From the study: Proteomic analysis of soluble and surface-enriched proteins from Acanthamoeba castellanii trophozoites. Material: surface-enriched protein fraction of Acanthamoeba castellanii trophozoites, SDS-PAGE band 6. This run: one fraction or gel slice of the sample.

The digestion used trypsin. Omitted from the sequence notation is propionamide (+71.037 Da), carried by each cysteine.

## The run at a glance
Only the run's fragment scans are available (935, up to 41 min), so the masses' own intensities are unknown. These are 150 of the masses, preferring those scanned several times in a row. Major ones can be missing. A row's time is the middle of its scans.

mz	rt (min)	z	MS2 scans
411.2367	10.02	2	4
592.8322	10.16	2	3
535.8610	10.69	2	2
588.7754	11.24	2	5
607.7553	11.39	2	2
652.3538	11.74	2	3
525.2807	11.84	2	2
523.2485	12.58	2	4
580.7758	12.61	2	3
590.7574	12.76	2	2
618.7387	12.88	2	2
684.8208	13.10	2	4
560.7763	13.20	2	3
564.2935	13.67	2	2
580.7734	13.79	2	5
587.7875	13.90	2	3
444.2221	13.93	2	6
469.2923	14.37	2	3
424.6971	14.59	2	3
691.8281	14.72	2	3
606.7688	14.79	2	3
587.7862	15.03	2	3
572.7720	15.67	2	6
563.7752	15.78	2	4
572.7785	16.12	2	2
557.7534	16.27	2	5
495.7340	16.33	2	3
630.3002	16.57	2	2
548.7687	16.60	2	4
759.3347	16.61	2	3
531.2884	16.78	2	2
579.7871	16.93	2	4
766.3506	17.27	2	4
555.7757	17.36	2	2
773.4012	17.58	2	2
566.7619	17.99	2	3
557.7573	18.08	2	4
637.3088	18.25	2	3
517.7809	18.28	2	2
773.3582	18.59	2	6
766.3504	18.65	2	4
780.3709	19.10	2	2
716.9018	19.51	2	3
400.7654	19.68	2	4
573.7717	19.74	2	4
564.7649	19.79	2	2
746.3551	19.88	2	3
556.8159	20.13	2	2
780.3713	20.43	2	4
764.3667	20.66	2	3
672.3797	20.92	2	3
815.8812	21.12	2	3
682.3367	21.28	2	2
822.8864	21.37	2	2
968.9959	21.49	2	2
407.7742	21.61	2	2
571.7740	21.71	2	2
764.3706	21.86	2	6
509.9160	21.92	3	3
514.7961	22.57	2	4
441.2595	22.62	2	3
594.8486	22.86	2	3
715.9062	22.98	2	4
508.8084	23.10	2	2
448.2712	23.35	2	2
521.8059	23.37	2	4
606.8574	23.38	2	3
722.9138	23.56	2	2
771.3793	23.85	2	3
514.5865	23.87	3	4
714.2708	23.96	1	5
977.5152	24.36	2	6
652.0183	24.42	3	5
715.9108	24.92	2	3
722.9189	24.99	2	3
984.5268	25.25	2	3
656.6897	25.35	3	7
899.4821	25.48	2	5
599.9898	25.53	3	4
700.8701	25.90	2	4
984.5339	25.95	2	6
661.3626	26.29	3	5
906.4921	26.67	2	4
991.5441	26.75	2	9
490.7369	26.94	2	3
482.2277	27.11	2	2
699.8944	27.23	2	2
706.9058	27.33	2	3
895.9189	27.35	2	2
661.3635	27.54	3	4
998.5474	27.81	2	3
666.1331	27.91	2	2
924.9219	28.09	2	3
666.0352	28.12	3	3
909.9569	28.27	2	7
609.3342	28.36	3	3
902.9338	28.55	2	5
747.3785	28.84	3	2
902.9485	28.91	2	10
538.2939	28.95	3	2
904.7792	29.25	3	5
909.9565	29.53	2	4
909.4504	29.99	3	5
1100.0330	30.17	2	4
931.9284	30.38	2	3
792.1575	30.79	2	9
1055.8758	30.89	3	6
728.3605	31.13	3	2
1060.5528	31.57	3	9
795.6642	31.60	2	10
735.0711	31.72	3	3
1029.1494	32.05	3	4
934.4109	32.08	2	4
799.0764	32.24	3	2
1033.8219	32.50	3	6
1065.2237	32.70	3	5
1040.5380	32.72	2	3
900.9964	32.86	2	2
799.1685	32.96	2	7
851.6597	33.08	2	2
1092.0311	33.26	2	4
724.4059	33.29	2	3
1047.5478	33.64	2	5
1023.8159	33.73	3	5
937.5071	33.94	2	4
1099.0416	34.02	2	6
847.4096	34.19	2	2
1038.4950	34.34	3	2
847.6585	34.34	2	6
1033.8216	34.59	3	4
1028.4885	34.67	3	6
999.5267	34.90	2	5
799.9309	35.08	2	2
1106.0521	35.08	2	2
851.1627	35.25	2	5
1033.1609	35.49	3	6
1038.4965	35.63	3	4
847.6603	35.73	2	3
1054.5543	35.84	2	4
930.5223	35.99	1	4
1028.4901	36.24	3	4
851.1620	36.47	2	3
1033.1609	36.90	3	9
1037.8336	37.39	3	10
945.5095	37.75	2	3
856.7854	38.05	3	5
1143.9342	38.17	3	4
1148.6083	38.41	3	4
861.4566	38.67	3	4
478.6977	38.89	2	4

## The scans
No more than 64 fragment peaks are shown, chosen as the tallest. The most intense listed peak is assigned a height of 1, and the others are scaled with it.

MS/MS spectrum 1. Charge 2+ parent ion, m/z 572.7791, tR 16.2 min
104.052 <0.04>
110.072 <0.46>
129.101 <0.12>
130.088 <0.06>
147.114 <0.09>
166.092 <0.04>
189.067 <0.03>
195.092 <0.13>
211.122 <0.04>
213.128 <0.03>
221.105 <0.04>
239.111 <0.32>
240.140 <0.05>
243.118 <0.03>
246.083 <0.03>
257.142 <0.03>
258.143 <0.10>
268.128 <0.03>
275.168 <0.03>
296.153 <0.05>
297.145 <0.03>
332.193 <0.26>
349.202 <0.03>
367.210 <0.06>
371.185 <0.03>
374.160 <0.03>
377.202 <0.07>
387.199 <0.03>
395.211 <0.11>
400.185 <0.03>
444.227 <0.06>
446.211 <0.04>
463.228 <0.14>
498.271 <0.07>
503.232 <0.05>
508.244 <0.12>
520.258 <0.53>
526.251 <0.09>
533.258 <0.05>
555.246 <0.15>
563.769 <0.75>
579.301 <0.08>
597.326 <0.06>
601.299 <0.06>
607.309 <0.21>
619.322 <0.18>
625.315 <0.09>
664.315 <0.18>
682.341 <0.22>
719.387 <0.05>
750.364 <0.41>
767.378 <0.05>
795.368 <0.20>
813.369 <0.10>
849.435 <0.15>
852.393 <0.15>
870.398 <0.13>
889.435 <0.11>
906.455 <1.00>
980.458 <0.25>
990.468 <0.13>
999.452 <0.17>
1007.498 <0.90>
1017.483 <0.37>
Fragment annotation: y1 +K 147.11; y2 +Q 275.17; y3 +G 332.19; y4 +M 463.23; y5 +G 520.26; y6 +V 619.32; y7 +M 750.36; y8 +V 849.44; y9 +G 906.46; y10 +T 1007.50; b2 +HT 239.11; b4 +GV 395.21; b5 +M 526.25; b6 +V 625.32; b7 +G 682.34; b8 +M 813.37; b9 +G 870.40; y1-H2O 129.10; y1-NH3 130.09; y2-NH3 258.14; y4-NH3 446.21; y5-NH3 503.23; y9-NH3 889.44; y10-NH3 990.47; b2-H2O 221.11; b4-H2O 377.20; b5-H2O 508.24; b6-H2O 607.31; b7-H2O 664.32; b8-H2O 795.37; b9-H2O 852.39; b10-H2O 980.46; a2 211.12; a4 367.21; a6 597.33; parent-H2O²⁺ 563.77; int. GM 189.07; imm. M 104.05; imm. H 110.07
Best candidate: HTGVMVGMGQK, 0.99

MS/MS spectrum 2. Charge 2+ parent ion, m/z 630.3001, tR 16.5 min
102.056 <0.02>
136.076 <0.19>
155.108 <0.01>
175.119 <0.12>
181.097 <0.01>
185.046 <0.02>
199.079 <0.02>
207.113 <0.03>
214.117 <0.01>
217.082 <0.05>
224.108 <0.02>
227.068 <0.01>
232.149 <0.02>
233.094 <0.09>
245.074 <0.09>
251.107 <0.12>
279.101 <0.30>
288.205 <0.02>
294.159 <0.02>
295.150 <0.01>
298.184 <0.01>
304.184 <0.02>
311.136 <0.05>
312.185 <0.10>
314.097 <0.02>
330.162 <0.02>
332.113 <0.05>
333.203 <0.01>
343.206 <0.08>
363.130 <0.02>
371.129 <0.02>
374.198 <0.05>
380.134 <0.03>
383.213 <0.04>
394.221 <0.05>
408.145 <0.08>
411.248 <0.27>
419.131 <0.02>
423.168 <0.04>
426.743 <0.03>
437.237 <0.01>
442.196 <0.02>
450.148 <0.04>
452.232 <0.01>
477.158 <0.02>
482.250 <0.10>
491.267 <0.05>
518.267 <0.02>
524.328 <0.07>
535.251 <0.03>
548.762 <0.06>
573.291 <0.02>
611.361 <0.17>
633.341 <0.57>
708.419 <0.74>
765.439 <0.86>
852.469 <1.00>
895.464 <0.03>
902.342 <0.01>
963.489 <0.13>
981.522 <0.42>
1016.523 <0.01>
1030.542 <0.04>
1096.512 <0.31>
Fragment annotation: y1 +R 175.12; y2 +H 312.19; y3 +V 411.25; y4 +I 524.33; y5 +S 611.36; y6 +P 708.42; y7 +G 765.44; y7²⁺ 383.21; y8 +S 852.47; y8²⁺ 426.74; y9 +E 981.52; y9²⁺ 491.27; y10 +D 1096.51; y10²⁺ 548.76; b2 +YD 279.10; b3 +E 408.15; y2-NH3 295.15; y3-NH3 394.22; y9-H2O 963.49; y9-H2O²⁺ 482.25; b4-H2O 477.16; a2 251.11; a3 380.13; int. ES 217.08; int. DE-H2O 227.07; int. DE 245.07; int. DES-H2O 314.10; int. DES 332.11; imm. E 102.06; imm. Y 136.08
Best candidate: YDESGPSIVHR, 0.99

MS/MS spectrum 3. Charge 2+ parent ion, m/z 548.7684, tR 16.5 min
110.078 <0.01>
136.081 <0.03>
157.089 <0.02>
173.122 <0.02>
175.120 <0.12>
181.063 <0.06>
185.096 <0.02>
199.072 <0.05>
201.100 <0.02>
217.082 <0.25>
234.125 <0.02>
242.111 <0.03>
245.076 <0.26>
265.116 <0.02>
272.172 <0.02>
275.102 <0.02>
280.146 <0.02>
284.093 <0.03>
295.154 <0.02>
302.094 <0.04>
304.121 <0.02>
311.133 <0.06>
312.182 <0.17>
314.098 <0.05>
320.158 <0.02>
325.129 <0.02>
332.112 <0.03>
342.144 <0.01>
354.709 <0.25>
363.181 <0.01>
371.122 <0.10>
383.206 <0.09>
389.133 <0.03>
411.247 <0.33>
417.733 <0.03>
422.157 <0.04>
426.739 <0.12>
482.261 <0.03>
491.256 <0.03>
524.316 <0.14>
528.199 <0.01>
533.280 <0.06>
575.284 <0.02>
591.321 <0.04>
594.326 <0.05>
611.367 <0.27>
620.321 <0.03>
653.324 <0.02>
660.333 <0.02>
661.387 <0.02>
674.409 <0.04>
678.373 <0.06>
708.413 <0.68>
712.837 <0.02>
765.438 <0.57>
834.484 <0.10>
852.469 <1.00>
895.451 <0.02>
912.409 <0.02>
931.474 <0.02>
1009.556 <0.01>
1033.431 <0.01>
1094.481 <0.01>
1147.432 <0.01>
Relative to scan 2, the neutral mass is about 163.06 Da lighter. Shared peaks include scan 2's y3, y4, y5, y6, y7, y8, y8²⁺ and y9²⁺. Moved by the same mass: scan 2's b3 to 245.08 (b2 here).
Fragment annotation: y1 +R 175.12; y2 +H 312.18; y3 +V 411.25; y4 +I 524.32; y5 +S 611.37; y6 +P 708.41; y6²⁺ 354.71; y7 +G 765.44; y8 +S 852.47; y8²⁺ 426.74; y9²⁺ +E 491.26; b2 +DE 245.08; b3 +S 332.11; b4 +G 389.13; y2-NH3 295.15; y5-NH3 594.33; y8-H2O 834.48; y8-H2O²⁺ 417.73; y9-H2O²⁺ 482.26; b3-H2O 314.10; b4-H2O 371.12; a2 217.08; a3 304.12; int. PS 185.10; int. SGP 242.11
Best candidate: DESGPSIVHR, 0.99

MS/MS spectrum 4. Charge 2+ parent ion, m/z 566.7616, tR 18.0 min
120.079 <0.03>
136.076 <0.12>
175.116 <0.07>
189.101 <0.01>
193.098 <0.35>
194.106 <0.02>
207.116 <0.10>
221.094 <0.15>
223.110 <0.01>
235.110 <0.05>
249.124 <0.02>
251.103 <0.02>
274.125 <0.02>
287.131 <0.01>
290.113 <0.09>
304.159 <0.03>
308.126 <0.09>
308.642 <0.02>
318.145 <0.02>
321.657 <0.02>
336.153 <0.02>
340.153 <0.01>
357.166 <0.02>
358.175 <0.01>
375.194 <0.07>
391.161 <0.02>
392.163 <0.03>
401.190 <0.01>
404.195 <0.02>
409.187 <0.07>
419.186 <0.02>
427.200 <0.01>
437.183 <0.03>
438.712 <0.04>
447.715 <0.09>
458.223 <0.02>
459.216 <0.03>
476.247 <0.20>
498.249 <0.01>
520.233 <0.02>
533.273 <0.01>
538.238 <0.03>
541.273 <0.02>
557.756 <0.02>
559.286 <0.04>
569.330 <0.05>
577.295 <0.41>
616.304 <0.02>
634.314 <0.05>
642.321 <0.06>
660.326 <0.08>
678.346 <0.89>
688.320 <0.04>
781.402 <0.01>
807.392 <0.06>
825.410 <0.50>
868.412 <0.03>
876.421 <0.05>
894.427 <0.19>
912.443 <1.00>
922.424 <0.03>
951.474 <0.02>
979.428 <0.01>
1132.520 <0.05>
Fragment annotation: y1 +R 175.12; y2 +E 304.16; y3 +A 375.19; y4 +T 476.25; y5 +T 577.30; y6 +T 678.35; y7 +F 825.41; y8 +S 912.44; b2 +GY 221.09; b3 +S 308.13; y2-NH3 287.13; y3-NH3 358.18; y4-H2O 458.22; y4-NH3 459.22; y5-H2O 559.29; y6-H2O 660.33; y7-H2O 807.39; y7-H2O²⁺ 404.20; y8-H2O 894.43; y8-H2O²⁺ 447.72; b3-H2O 290.11; b4-H2O 437.18; a2 193.10; parent-H2O²⁺ 557.76; parent 1132.52; int. SF-CO 207.12; int. YS-CO 223.11; int. SF 235.11; int. FT 249.12; int. YS 251.10; int. SFT-H2O 318.15; int. SFT 336.15; imm. F 120.08; imm. Y 136.08; a2 isotope 194.11
Best candidate: GYSFTTTAER, 0.99

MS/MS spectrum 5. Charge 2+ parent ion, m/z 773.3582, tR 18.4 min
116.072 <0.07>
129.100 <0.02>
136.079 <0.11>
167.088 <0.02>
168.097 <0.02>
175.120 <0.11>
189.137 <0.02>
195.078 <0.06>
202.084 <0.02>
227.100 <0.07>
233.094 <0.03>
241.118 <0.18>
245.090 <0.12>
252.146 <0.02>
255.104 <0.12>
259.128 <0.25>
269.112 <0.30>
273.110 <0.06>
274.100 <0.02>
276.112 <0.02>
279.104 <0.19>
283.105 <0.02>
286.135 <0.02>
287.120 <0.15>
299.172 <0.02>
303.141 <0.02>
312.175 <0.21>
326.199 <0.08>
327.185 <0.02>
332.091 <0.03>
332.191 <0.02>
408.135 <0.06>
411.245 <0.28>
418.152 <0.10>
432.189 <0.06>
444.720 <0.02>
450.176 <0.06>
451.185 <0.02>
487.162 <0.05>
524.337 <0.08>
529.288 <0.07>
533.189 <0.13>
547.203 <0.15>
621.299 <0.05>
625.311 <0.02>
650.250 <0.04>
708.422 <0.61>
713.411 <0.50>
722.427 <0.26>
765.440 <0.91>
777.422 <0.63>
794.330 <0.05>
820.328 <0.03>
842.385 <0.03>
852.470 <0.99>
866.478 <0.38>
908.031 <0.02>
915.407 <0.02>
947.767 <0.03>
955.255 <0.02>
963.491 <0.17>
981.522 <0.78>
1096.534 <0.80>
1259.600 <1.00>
Relative to scan 2, the neutral mass is about 286.12 Da heavier. Recurring here: scan 2's y1, y3, y4, y6, y7, y8, y9 and y10.
Fragment annotation: y1 +R 175.12; y2 +H 312.18; y3 +V 411.25; y4 +I 524.34; y6 +PS 708.42; y7 +G 765.44; y8 +S 852.47; y9 +E 981.52; y10 +D 1096.53; y11 +Y 1259.60; b2 +E[Methyl]E[Methyl] 287.12; b3 +Y 450.18; y9-H2O 963.49; y11-H2O²⁺ 621.30; b2-H2O 269.11; b3-H2O 432.19; b4-H2O 547.20; b7-H2O 820.33; a1 116.07; a2 259.13; int. ESG 274.10; int. YDE 408.14; b3 isotope 451.19
Best candidate: E[Methyl]E[Methyl]YDESGPSIVHR, 0.90

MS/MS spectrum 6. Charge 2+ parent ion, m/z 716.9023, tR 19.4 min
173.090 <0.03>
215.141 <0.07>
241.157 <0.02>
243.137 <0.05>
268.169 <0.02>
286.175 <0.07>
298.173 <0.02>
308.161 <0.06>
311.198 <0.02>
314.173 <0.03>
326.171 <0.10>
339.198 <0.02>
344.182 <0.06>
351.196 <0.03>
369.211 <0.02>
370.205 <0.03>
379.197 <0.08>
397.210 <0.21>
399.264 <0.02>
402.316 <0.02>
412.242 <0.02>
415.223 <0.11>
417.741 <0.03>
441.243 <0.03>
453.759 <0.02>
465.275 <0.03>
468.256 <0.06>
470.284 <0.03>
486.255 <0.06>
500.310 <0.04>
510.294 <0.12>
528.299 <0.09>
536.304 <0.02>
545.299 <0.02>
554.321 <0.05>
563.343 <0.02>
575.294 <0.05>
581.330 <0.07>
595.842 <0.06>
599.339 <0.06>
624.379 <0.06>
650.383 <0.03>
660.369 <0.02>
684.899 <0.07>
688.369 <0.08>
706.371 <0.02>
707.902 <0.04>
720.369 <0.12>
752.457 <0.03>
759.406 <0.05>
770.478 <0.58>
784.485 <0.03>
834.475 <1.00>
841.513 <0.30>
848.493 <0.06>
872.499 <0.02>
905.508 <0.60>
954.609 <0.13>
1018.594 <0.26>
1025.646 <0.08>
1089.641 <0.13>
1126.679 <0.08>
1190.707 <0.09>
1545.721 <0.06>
Fragment annotation: y3 +K[Methyl]IK 402.32; y5 +TM[Oxidation] 650.38; y6²⁺ +S 369.21; y7 +P 834.48; y7²⁺ 417.74; y8 +A 905.51; y9 +L 1018.59; y10 +A 1089.64; y10²⁺ 545.30; y11 +T 1190.71; y11²⁺ 595.84; b2 +EL 243.14; b3 +T 344.18; b4 +A 415.22; b5 +L 528.30; b6 +A 599.34; y6-NH3 720.37; y7-CH4SO 770.48; y8-CH4SO 841.51; y9-CH4SO 954.61; y10-CH4SO 1025.65; y10-H2O²⁺ 536.30; y11-CH4SO 1126.68; b3-H2O 326.17; b4-H2O 397.21; b5-H2O 510.29; b6-H2O 581.33; a2 215.14; a5 500.31; parent-CH4SO²⁺ 684.90; parent-H2O²⁺ 707.90; int. TA 173.09; int. LTA-H2O 268.17; int. LTA 286.18; int. LTAL 399.26; int. PSTM[Oxidation]K[Methyl]I 688.37
Best candidate: ELTALAPSTM[Oxidation]K[Methyl]IK, 0.80; alternatively ELTALAPSTM[Oxidation]KIK[Methyl], 0.05
The doubt is over which residue is modified.

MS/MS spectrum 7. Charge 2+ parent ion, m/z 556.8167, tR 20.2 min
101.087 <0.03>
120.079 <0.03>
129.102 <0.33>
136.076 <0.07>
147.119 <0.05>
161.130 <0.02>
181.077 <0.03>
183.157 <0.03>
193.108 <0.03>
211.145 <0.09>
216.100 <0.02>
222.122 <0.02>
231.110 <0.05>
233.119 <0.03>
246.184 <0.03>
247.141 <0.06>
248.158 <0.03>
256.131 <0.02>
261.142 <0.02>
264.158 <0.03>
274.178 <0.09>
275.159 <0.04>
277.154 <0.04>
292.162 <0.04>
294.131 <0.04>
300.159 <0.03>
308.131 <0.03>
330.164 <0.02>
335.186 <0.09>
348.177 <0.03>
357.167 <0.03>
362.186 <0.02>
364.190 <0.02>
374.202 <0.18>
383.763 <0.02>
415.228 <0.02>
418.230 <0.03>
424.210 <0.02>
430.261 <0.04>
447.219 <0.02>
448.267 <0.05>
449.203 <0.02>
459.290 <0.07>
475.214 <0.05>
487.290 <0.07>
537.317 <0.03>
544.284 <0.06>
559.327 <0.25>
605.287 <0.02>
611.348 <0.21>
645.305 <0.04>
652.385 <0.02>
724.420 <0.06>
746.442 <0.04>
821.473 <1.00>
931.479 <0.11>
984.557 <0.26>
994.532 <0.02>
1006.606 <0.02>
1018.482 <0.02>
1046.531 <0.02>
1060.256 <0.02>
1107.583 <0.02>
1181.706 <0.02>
Fragment annotation: y2 +TK 248.16; y3 +S 335.19; y4 +L 448.27; y5 +Y 611.35; y6 +L 724.42; y7 +P 821.47; y8 +Y 984.56; b2 +KY 292.16; y1-H2O 129.10; y4-H2O 430.26; int. PL 211.15; int. LY 277.15; int. YLS 364.19; int. YPL 374.20; int. PLYL 487.29; imm. Y 136.08
Best candidate: KYPLYLSTK, 0.99

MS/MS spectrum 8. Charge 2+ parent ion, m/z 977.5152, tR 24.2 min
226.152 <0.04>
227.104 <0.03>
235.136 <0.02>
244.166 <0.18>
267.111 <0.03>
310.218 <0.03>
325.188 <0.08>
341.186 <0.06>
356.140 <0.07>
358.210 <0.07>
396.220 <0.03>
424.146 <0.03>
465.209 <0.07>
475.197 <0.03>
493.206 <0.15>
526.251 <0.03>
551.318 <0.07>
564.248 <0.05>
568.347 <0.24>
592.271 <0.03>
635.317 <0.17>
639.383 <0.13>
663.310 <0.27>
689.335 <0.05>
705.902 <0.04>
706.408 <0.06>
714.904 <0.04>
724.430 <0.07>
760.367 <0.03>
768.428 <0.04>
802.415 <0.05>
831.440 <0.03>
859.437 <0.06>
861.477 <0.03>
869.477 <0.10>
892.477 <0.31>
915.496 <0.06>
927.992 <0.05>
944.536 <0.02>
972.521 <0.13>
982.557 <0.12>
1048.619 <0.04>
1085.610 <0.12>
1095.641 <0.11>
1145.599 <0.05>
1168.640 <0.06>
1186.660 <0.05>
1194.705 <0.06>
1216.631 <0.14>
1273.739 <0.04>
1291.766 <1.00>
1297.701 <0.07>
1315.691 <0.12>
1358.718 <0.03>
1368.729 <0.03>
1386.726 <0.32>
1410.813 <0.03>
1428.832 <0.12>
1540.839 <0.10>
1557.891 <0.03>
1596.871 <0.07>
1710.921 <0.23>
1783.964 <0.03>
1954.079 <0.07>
Fragment annotation: y2 +PK 244.17; y3 +N 358.21; y5 +PL 568.35; y6 +A 639.38; y7 +E 768.43; y8 +T 869.48; y9 +L 982.56; y10 +L 1095.64; y11 +V 1194.71; y12 +P 1291.77; y13 +H 1428.83; y13²⁺ 714.90; y14 +E 1557.89; y16 +PE 1783.96; y16²⁺ 892.48; y17²⁺ +A 927.99; b5 526.25; b6 +H 663.31; b7 +P 760.37; b8 +V 859.44; b9 +L 972.52; b10 +L 1085.61; b11 +T 1186.66; b12 +E 1315.69; b13 +A 1386.73; b15 +PL 1596.87; b16 +N 1710.92; y2-H2O 226.15; y3-NH3 341.19; y5-NH3 551.32; y12-H2O 1273.74; y13-H2O 1410.81; y13-H2O²⁺ 705.90; y13-NH3²⁺ 706.41; y14-NH3 1540.84; b11-H2O 1168.64; b12-H2O 1297.70; b13-H2O 1368.73; a6 635.32; a8 831.44; a9 944.54; a13 1358.72; parent 1954.08; int. PE 227.10; int. EH 267.11; int. PVL 310.22; int. PLN 325.19; int. PEE 356.14; int. APLN 396.22; int. PEEH 493.21; int. PEEHPV 689.34
Best candidate: VAPEEHPVLLTEAPLNPK, 0.99

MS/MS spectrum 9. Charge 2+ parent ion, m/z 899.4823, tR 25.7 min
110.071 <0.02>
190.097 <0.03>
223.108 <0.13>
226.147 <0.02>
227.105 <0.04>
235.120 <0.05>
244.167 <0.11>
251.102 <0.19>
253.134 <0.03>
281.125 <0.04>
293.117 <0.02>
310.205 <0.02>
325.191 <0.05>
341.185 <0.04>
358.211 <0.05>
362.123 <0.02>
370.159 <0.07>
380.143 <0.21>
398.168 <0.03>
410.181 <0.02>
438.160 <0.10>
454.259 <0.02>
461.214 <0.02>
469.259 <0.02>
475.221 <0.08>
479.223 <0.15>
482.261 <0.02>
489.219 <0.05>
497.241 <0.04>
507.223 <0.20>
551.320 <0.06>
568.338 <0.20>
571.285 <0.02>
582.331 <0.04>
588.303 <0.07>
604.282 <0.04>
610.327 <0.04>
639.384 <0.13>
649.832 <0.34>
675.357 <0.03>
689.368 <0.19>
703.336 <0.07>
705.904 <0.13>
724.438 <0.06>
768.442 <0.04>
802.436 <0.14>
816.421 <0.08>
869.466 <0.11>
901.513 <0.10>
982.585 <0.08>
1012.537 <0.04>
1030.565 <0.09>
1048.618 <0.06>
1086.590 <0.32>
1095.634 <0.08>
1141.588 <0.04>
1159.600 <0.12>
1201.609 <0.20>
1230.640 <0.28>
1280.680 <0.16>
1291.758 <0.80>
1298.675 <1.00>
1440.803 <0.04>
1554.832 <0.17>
Fragment annotation: y2 +PK 244.17; y3 +N 358.21; y5 +PL 568.34; y6 +A 639.38; y7 +E 768.44; y8 +T 869.47; y9 +L 982.59; y10 +L 1095.63; b2 +PE 227.11; b6 703.34; b7 +L 816.42; b9 +LT 1030.57; b10 +E 1159.60; b11 +A 1230.64; b13 +PL 1440.80; b14 +N 1554.83; y3-NH3 341.19; y4-NH3 454.26; y5-NH3 551.32; b9-H2O 1012.54; b10-H2O 1141.59; b10-H2O²⁺ 571.29; a6 675.36; int. PLN 325.19; imm. H 110.07
Best candidate: PEEHPILLTEAPLNPK, 0.99

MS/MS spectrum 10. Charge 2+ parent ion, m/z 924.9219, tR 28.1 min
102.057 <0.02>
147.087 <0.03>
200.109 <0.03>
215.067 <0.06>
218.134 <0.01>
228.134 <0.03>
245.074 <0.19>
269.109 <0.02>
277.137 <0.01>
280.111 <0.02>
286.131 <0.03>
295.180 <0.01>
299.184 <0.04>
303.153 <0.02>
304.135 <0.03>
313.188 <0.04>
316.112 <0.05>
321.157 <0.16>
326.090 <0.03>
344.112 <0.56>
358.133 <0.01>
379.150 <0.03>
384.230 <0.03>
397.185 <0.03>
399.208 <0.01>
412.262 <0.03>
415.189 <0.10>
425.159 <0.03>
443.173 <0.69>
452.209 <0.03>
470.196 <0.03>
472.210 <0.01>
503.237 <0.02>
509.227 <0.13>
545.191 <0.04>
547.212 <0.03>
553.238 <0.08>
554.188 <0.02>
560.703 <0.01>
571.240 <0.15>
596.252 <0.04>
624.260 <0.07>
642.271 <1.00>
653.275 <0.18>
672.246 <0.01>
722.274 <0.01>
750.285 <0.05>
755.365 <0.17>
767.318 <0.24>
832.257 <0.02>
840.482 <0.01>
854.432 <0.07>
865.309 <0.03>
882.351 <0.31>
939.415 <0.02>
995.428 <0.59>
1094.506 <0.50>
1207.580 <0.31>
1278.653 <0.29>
Fragment annotation: y2 +CK 321.16; y3 +M 452.21; y4 +G 509.23; y5 +S 596.25; y6 +G 653.28; y7 +N 767.32; y8 +D 882.35; y9 +I 995.43; y10 +V 1094.51; y11 +L 1207.58; y12 +A 1278.65; b2 +[Acetyl]-GD 215.07; b3 +E 344.11; b4 +V 443.17; b5 +Q 571.24; b6 +A 642.27; b7 +L 755.37; b8 +V 854.43; y2-H2O 303.15; y2-NH3 304.14; y7-NH3 750.29; y8-NH3 865.31; b3-H2O 326.09; b4-H2O 425.16; b5-H2O 553.24; b6-H2O 624.26; a3 316.11; a4 415.19; int. VQ 228.13; int. DE 245.07; int. QAL 313.19; int. VQAL 412.26; int. DEVQ 472.21; imm. E 102.06
Best candidate: [Acetyl]-GDEVQALVIDNGSGMCK, 0.99

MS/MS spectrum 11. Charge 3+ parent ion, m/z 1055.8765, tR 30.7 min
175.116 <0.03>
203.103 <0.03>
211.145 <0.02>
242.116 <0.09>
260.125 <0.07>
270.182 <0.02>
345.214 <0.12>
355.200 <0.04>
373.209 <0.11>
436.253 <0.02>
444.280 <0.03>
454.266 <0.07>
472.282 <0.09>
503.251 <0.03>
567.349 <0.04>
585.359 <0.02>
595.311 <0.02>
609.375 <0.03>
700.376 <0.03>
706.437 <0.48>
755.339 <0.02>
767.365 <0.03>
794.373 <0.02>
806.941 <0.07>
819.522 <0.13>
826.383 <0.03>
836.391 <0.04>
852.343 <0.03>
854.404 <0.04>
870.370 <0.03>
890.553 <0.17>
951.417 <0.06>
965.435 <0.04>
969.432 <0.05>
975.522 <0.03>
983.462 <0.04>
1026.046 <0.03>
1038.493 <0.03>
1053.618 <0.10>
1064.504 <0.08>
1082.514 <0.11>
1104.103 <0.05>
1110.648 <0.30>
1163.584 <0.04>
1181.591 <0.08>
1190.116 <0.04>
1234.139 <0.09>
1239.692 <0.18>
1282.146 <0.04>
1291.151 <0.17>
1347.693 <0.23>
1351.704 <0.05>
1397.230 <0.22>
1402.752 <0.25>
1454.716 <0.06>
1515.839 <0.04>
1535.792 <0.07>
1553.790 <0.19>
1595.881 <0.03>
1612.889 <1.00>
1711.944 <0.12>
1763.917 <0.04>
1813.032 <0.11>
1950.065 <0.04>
Fragment annotation: y1 +R 175.12; y5 609.38; y6 +P 706.44; y7 +L 819.52; y8 +A 890.55; y9 +Y 1053.62; y10 +G 1110.65; y11 +E 1239.69; y12 +Y 1402.75; y13 +I 1515.84; y14 +P 1612.89; y14²⁺ 806.94; y15 +V 1711.94; y16 +T 1813.03; y17 +H 1950.07; y17²⁺ 975.52; y18²⁺ +T 1026.05; y20²⁺ +GV 1104.10; y22²⁺ +GD 1190.12; y24²⁺ +DS 1291.15; y26²⁺ +VL 1397.23; b2 +TT 203.10; b3 +G 260.13; b4 +I 373.21; b5 +V 472.28; b6 +L 585.36; b7 +D 700.38; b15 1454.72; b16 +V 1553.79; b18 +PI 1763.92; b26²⁺ 1347.69; y6-NH3²⁺ 345.21; y14-NH3 1595.88; y22-NH3²⁺ 1181.59; y24-H2O²⁺ 1282.15; b3-H2O 242.12; b4-H2O 355.20; b5-H2O 454.27; b6-H2O 567.35; b16-H2O 1535.79; a5 444.28; int. PI 211.15; int. GIV 270.18; int. PIYE 503.25
Best candidate: TTGIVLDSGDGVTHTVPIYEGYALPHAILR, 0.99

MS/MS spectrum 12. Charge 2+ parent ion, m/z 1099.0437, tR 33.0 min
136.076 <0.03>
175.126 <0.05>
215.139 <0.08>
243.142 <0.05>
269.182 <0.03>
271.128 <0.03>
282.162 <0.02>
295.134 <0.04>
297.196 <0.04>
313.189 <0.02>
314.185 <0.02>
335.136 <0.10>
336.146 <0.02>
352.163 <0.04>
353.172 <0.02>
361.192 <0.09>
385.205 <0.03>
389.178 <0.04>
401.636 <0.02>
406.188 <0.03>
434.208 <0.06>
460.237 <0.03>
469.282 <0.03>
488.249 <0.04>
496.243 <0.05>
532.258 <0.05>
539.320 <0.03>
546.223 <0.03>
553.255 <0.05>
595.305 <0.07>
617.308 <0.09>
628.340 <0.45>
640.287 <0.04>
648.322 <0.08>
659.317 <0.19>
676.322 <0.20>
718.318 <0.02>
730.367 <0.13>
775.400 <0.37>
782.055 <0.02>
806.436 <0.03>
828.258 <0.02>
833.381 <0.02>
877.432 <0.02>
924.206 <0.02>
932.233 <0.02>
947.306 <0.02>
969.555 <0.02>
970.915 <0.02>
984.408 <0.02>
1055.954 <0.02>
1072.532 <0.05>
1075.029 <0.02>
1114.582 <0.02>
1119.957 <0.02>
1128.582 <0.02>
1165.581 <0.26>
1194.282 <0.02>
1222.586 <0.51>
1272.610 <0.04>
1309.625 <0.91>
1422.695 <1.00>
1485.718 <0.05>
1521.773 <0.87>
Fragment annotation: y6 628.34; y11 1165.58; y12 +G 1222.59; y13 +S 1309.63; y15 +VL 1521.77; b6 676.32; b7 +V 775.40; b14 1422.70; b5-NH3 546.22; b11-NH3 1072.53; int. YGN 335.14; imm. Y 136.08
Best candidate: DLYGNIVLSGGTTMFPGIADR, 0.90

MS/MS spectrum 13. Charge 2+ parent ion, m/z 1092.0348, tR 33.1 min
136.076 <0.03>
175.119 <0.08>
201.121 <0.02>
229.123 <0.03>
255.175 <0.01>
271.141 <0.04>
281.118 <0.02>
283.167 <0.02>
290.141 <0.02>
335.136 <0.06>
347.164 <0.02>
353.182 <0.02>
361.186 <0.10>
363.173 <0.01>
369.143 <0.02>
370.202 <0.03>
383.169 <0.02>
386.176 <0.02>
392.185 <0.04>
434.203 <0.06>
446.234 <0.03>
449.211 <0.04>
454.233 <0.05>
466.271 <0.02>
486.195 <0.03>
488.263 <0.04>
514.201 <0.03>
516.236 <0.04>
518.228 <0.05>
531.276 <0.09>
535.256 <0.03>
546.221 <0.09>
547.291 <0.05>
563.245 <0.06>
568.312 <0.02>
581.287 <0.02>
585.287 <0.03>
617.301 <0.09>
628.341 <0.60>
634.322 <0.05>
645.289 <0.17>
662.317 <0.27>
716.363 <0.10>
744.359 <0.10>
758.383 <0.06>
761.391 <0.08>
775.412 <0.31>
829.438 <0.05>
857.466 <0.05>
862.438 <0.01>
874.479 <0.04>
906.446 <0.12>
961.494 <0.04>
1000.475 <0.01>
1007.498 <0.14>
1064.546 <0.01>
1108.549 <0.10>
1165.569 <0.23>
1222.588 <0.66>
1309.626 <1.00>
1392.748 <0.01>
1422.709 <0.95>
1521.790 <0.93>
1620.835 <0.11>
Fragment annotation: y1 +R 175.12; y2 +D 290.14; y3 +A 361.19; y5 +GI 531.28; y6 +P 628.34; y7 +F 775.41; y8 +M 906.45; y9 +T 1007.50; y10 +T 1108.55; y11 +G 1165.57; y12 +G 1222.59; y13 +S 1309.63; y14 +L 1422.71; y15 +V 1521.79; y16 +V 1620.84; b2 +DL 229.12; b3 +Y 392.19; b4 +G 449.21; b5 +N 563.25; b6 +V 662.32; b7 +V 761.39; b8 +L 874.48; b9 +S 961.49; y7-NH3 758.38; b5-NH3 546.22; b6-NH3 645.29; b7-NH3 744.36; b8-NH3 857.47; a2 201.12; a5 535.26; a6 634.32; int. GNV 271.14; int. YGN 335.14; int. YGNV 434.20; int. PGIAD 454.23; imm. Y 136.08
Best candidate: DLYGNVVLSGGTTMFPGIADR, 0.99

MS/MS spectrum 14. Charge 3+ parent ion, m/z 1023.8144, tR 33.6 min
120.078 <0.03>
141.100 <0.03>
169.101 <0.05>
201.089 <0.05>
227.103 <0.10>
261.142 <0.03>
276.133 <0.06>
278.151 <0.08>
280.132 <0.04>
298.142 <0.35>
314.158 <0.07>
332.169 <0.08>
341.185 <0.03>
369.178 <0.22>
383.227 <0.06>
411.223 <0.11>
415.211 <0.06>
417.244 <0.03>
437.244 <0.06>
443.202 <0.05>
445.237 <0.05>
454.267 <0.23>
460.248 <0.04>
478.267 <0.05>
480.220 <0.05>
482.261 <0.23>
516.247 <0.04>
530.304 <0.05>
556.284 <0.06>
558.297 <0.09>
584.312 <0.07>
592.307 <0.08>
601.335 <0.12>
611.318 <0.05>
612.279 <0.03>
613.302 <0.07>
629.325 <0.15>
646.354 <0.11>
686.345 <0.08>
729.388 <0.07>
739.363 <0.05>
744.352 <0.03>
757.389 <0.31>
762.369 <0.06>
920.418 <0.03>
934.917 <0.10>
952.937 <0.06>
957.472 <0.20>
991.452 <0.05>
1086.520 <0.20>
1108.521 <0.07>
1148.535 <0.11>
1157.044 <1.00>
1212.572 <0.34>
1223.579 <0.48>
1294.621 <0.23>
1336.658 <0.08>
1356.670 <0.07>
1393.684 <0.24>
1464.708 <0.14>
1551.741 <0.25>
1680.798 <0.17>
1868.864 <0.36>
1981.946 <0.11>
Fragment annotation: y2 +MK 278.15; y4 +SI 478.27; y5 +N 592.31; y8 +TTY 957.47; y9 +E 1086.52; y10 +H 1223.58; y10²⁺ 612.28; y11 +I 1336.66; y12 +G 1393.68; y13 +A 1464.71; y14 +S 1551.74; y15 +E 1680.80; y17 +GM 1868.86; y17²⁺ 934.92; y18 +L 1981.95; y18²⁺ 991.45; y20²⁺ +SF 1108.52; y21²⁺ +P 1157.04; y23²⁺ +FQ 1294.62; b2 +AP 169.10; b3 +E 298.14; b4 +A 369.18; b5 +L 482.26; b6 +F 629.33; b7 +Q 757.39; y4-H2O 460.25; y21-NH3²⁺ 1148.54; y22-NH3²⁺ 1212.57; b3-H2O 280.13; b6-H2O 611.32; b7-H2O 739.36; a2 141.10; a4 341.19; a5 454.27; a6 601.34; a7 729.39; int. EA 201.09; int. PE 227.10; int. FQ 276.13; int. SIM-H2O 314.16; int. SIM 332.17; int. PEAL 411.22; int. PEALF 558.30; int. PEALFQ 686.35; imm. F 120.08
Best candidate: APEALFQPSFLGMESAGIHETTYNSIMK, 0.99

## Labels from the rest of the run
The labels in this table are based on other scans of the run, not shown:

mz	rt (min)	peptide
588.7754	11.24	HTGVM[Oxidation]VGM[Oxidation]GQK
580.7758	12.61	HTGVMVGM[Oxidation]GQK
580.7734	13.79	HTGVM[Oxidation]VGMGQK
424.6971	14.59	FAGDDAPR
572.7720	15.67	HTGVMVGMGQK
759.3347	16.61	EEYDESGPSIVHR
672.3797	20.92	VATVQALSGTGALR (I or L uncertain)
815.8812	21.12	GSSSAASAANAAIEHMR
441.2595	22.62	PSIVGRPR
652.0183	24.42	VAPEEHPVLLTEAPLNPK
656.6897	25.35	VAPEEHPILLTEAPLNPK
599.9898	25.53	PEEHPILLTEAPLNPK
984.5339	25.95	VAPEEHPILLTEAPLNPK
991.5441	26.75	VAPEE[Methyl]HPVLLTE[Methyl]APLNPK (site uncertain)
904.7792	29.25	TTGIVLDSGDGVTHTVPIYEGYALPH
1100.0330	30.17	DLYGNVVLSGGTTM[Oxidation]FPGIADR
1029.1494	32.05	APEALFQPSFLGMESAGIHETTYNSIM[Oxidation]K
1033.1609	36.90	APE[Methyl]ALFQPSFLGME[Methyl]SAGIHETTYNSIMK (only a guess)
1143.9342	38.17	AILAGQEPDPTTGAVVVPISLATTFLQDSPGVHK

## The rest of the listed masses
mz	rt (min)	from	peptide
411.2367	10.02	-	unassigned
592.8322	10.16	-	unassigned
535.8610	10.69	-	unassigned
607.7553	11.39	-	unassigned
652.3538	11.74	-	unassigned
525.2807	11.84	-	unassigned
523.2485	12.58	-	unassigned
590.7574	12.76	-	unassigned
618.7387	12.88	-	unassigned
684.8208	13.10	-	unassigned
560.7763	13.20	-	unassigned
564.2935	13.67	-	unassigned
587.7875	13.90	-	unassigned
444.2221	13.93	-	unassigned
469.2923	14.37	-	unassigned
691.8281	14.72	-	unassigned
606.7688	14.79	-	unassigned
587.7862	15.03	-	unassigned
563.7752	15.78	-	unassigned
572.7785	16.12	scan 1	HTGVMVGMGQK
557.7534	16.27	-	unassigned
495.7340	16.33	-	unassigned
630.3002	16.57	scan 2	YDESGPSIVHR
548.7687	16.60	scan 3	DESGPSIVHR
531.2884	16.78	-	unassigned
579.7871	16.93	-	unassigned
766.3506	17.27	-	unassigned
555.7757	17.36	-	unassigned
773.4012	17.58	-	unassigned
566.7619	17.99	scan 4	GYSFTTTAER
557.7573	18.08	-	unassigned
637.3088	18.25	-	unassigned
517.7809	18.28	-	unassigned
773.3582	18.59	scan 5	E[Methyl]E[Methyl]YDESGPSIVHR
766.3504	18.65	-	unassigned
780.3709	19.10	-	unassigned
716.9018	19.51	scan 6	ELTALAPSTM[Oxidation]K[Methyl]IK (site uncertain)
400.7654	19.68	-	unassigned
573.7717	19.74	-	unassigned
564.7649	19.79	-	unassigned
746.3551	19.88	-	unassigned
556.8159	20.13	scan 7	KYPLYLSTK
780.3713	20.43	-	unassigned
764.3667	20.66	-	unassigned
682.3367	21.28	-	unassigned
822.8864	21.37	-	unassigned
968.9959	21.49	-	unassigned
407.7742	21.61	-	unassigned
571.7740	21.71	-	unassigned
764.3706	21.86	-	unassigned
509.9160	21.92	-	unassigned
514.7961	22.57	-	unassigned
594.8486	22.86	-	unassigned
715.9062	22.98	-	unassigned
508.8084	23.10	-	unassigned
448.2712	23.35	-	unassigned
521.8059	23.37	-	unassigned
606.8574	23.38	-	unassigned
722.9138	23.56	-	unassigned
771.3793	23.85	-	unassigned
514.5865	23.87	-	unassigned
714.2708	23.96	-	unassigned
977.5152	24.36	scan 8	VAPEEHPVLLTEAPLNPK
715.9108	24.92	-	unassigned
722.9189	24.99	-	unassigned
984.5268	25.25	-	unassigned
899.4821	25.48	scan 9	PEEHPILLTEAPLNPK
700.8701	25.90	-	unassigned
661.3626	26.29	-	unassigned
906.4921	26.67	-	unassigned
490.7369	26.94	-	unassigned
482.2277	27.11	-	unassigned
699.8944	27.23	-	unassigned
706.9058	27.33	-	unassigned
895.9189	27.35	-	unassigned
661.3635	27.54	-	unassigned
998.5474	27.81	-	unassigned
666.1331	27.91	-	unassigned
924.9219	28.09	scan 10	[Acetyl]-GDEVQALVIDNGSGMCK
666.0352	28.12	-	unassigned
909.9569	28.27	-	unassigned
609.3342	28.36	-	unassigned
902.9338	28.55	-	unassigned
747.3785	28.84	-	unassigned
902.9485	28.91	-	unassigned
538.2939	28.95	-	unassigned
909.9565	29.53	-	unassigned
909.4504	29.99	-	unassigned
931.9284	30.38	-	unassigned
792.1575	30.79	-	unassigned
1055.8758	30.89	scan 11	TTGIVLDSGDGVTHTVPIYEGYALPHAILR
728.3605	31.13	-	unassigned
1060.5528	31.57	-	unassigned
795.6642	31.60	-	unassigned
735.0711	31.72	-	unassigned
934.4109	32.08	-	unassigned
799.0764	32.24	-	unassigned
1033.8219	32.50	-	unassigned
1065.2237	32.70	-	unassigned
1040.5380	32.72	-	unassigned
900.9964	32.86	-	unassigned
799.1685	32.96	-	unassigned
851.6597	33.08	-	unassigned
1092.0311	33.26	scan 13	DLYGNVVLSGGTTMFPGIADR
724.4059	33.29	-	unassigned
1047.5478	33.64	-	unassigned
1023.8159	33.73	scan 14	APEALFQPSFLGMESAGIHETTYNSIMK
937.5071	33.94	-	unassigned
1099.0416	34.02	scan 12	DLYGNIVLSGGTTMFPGIADR
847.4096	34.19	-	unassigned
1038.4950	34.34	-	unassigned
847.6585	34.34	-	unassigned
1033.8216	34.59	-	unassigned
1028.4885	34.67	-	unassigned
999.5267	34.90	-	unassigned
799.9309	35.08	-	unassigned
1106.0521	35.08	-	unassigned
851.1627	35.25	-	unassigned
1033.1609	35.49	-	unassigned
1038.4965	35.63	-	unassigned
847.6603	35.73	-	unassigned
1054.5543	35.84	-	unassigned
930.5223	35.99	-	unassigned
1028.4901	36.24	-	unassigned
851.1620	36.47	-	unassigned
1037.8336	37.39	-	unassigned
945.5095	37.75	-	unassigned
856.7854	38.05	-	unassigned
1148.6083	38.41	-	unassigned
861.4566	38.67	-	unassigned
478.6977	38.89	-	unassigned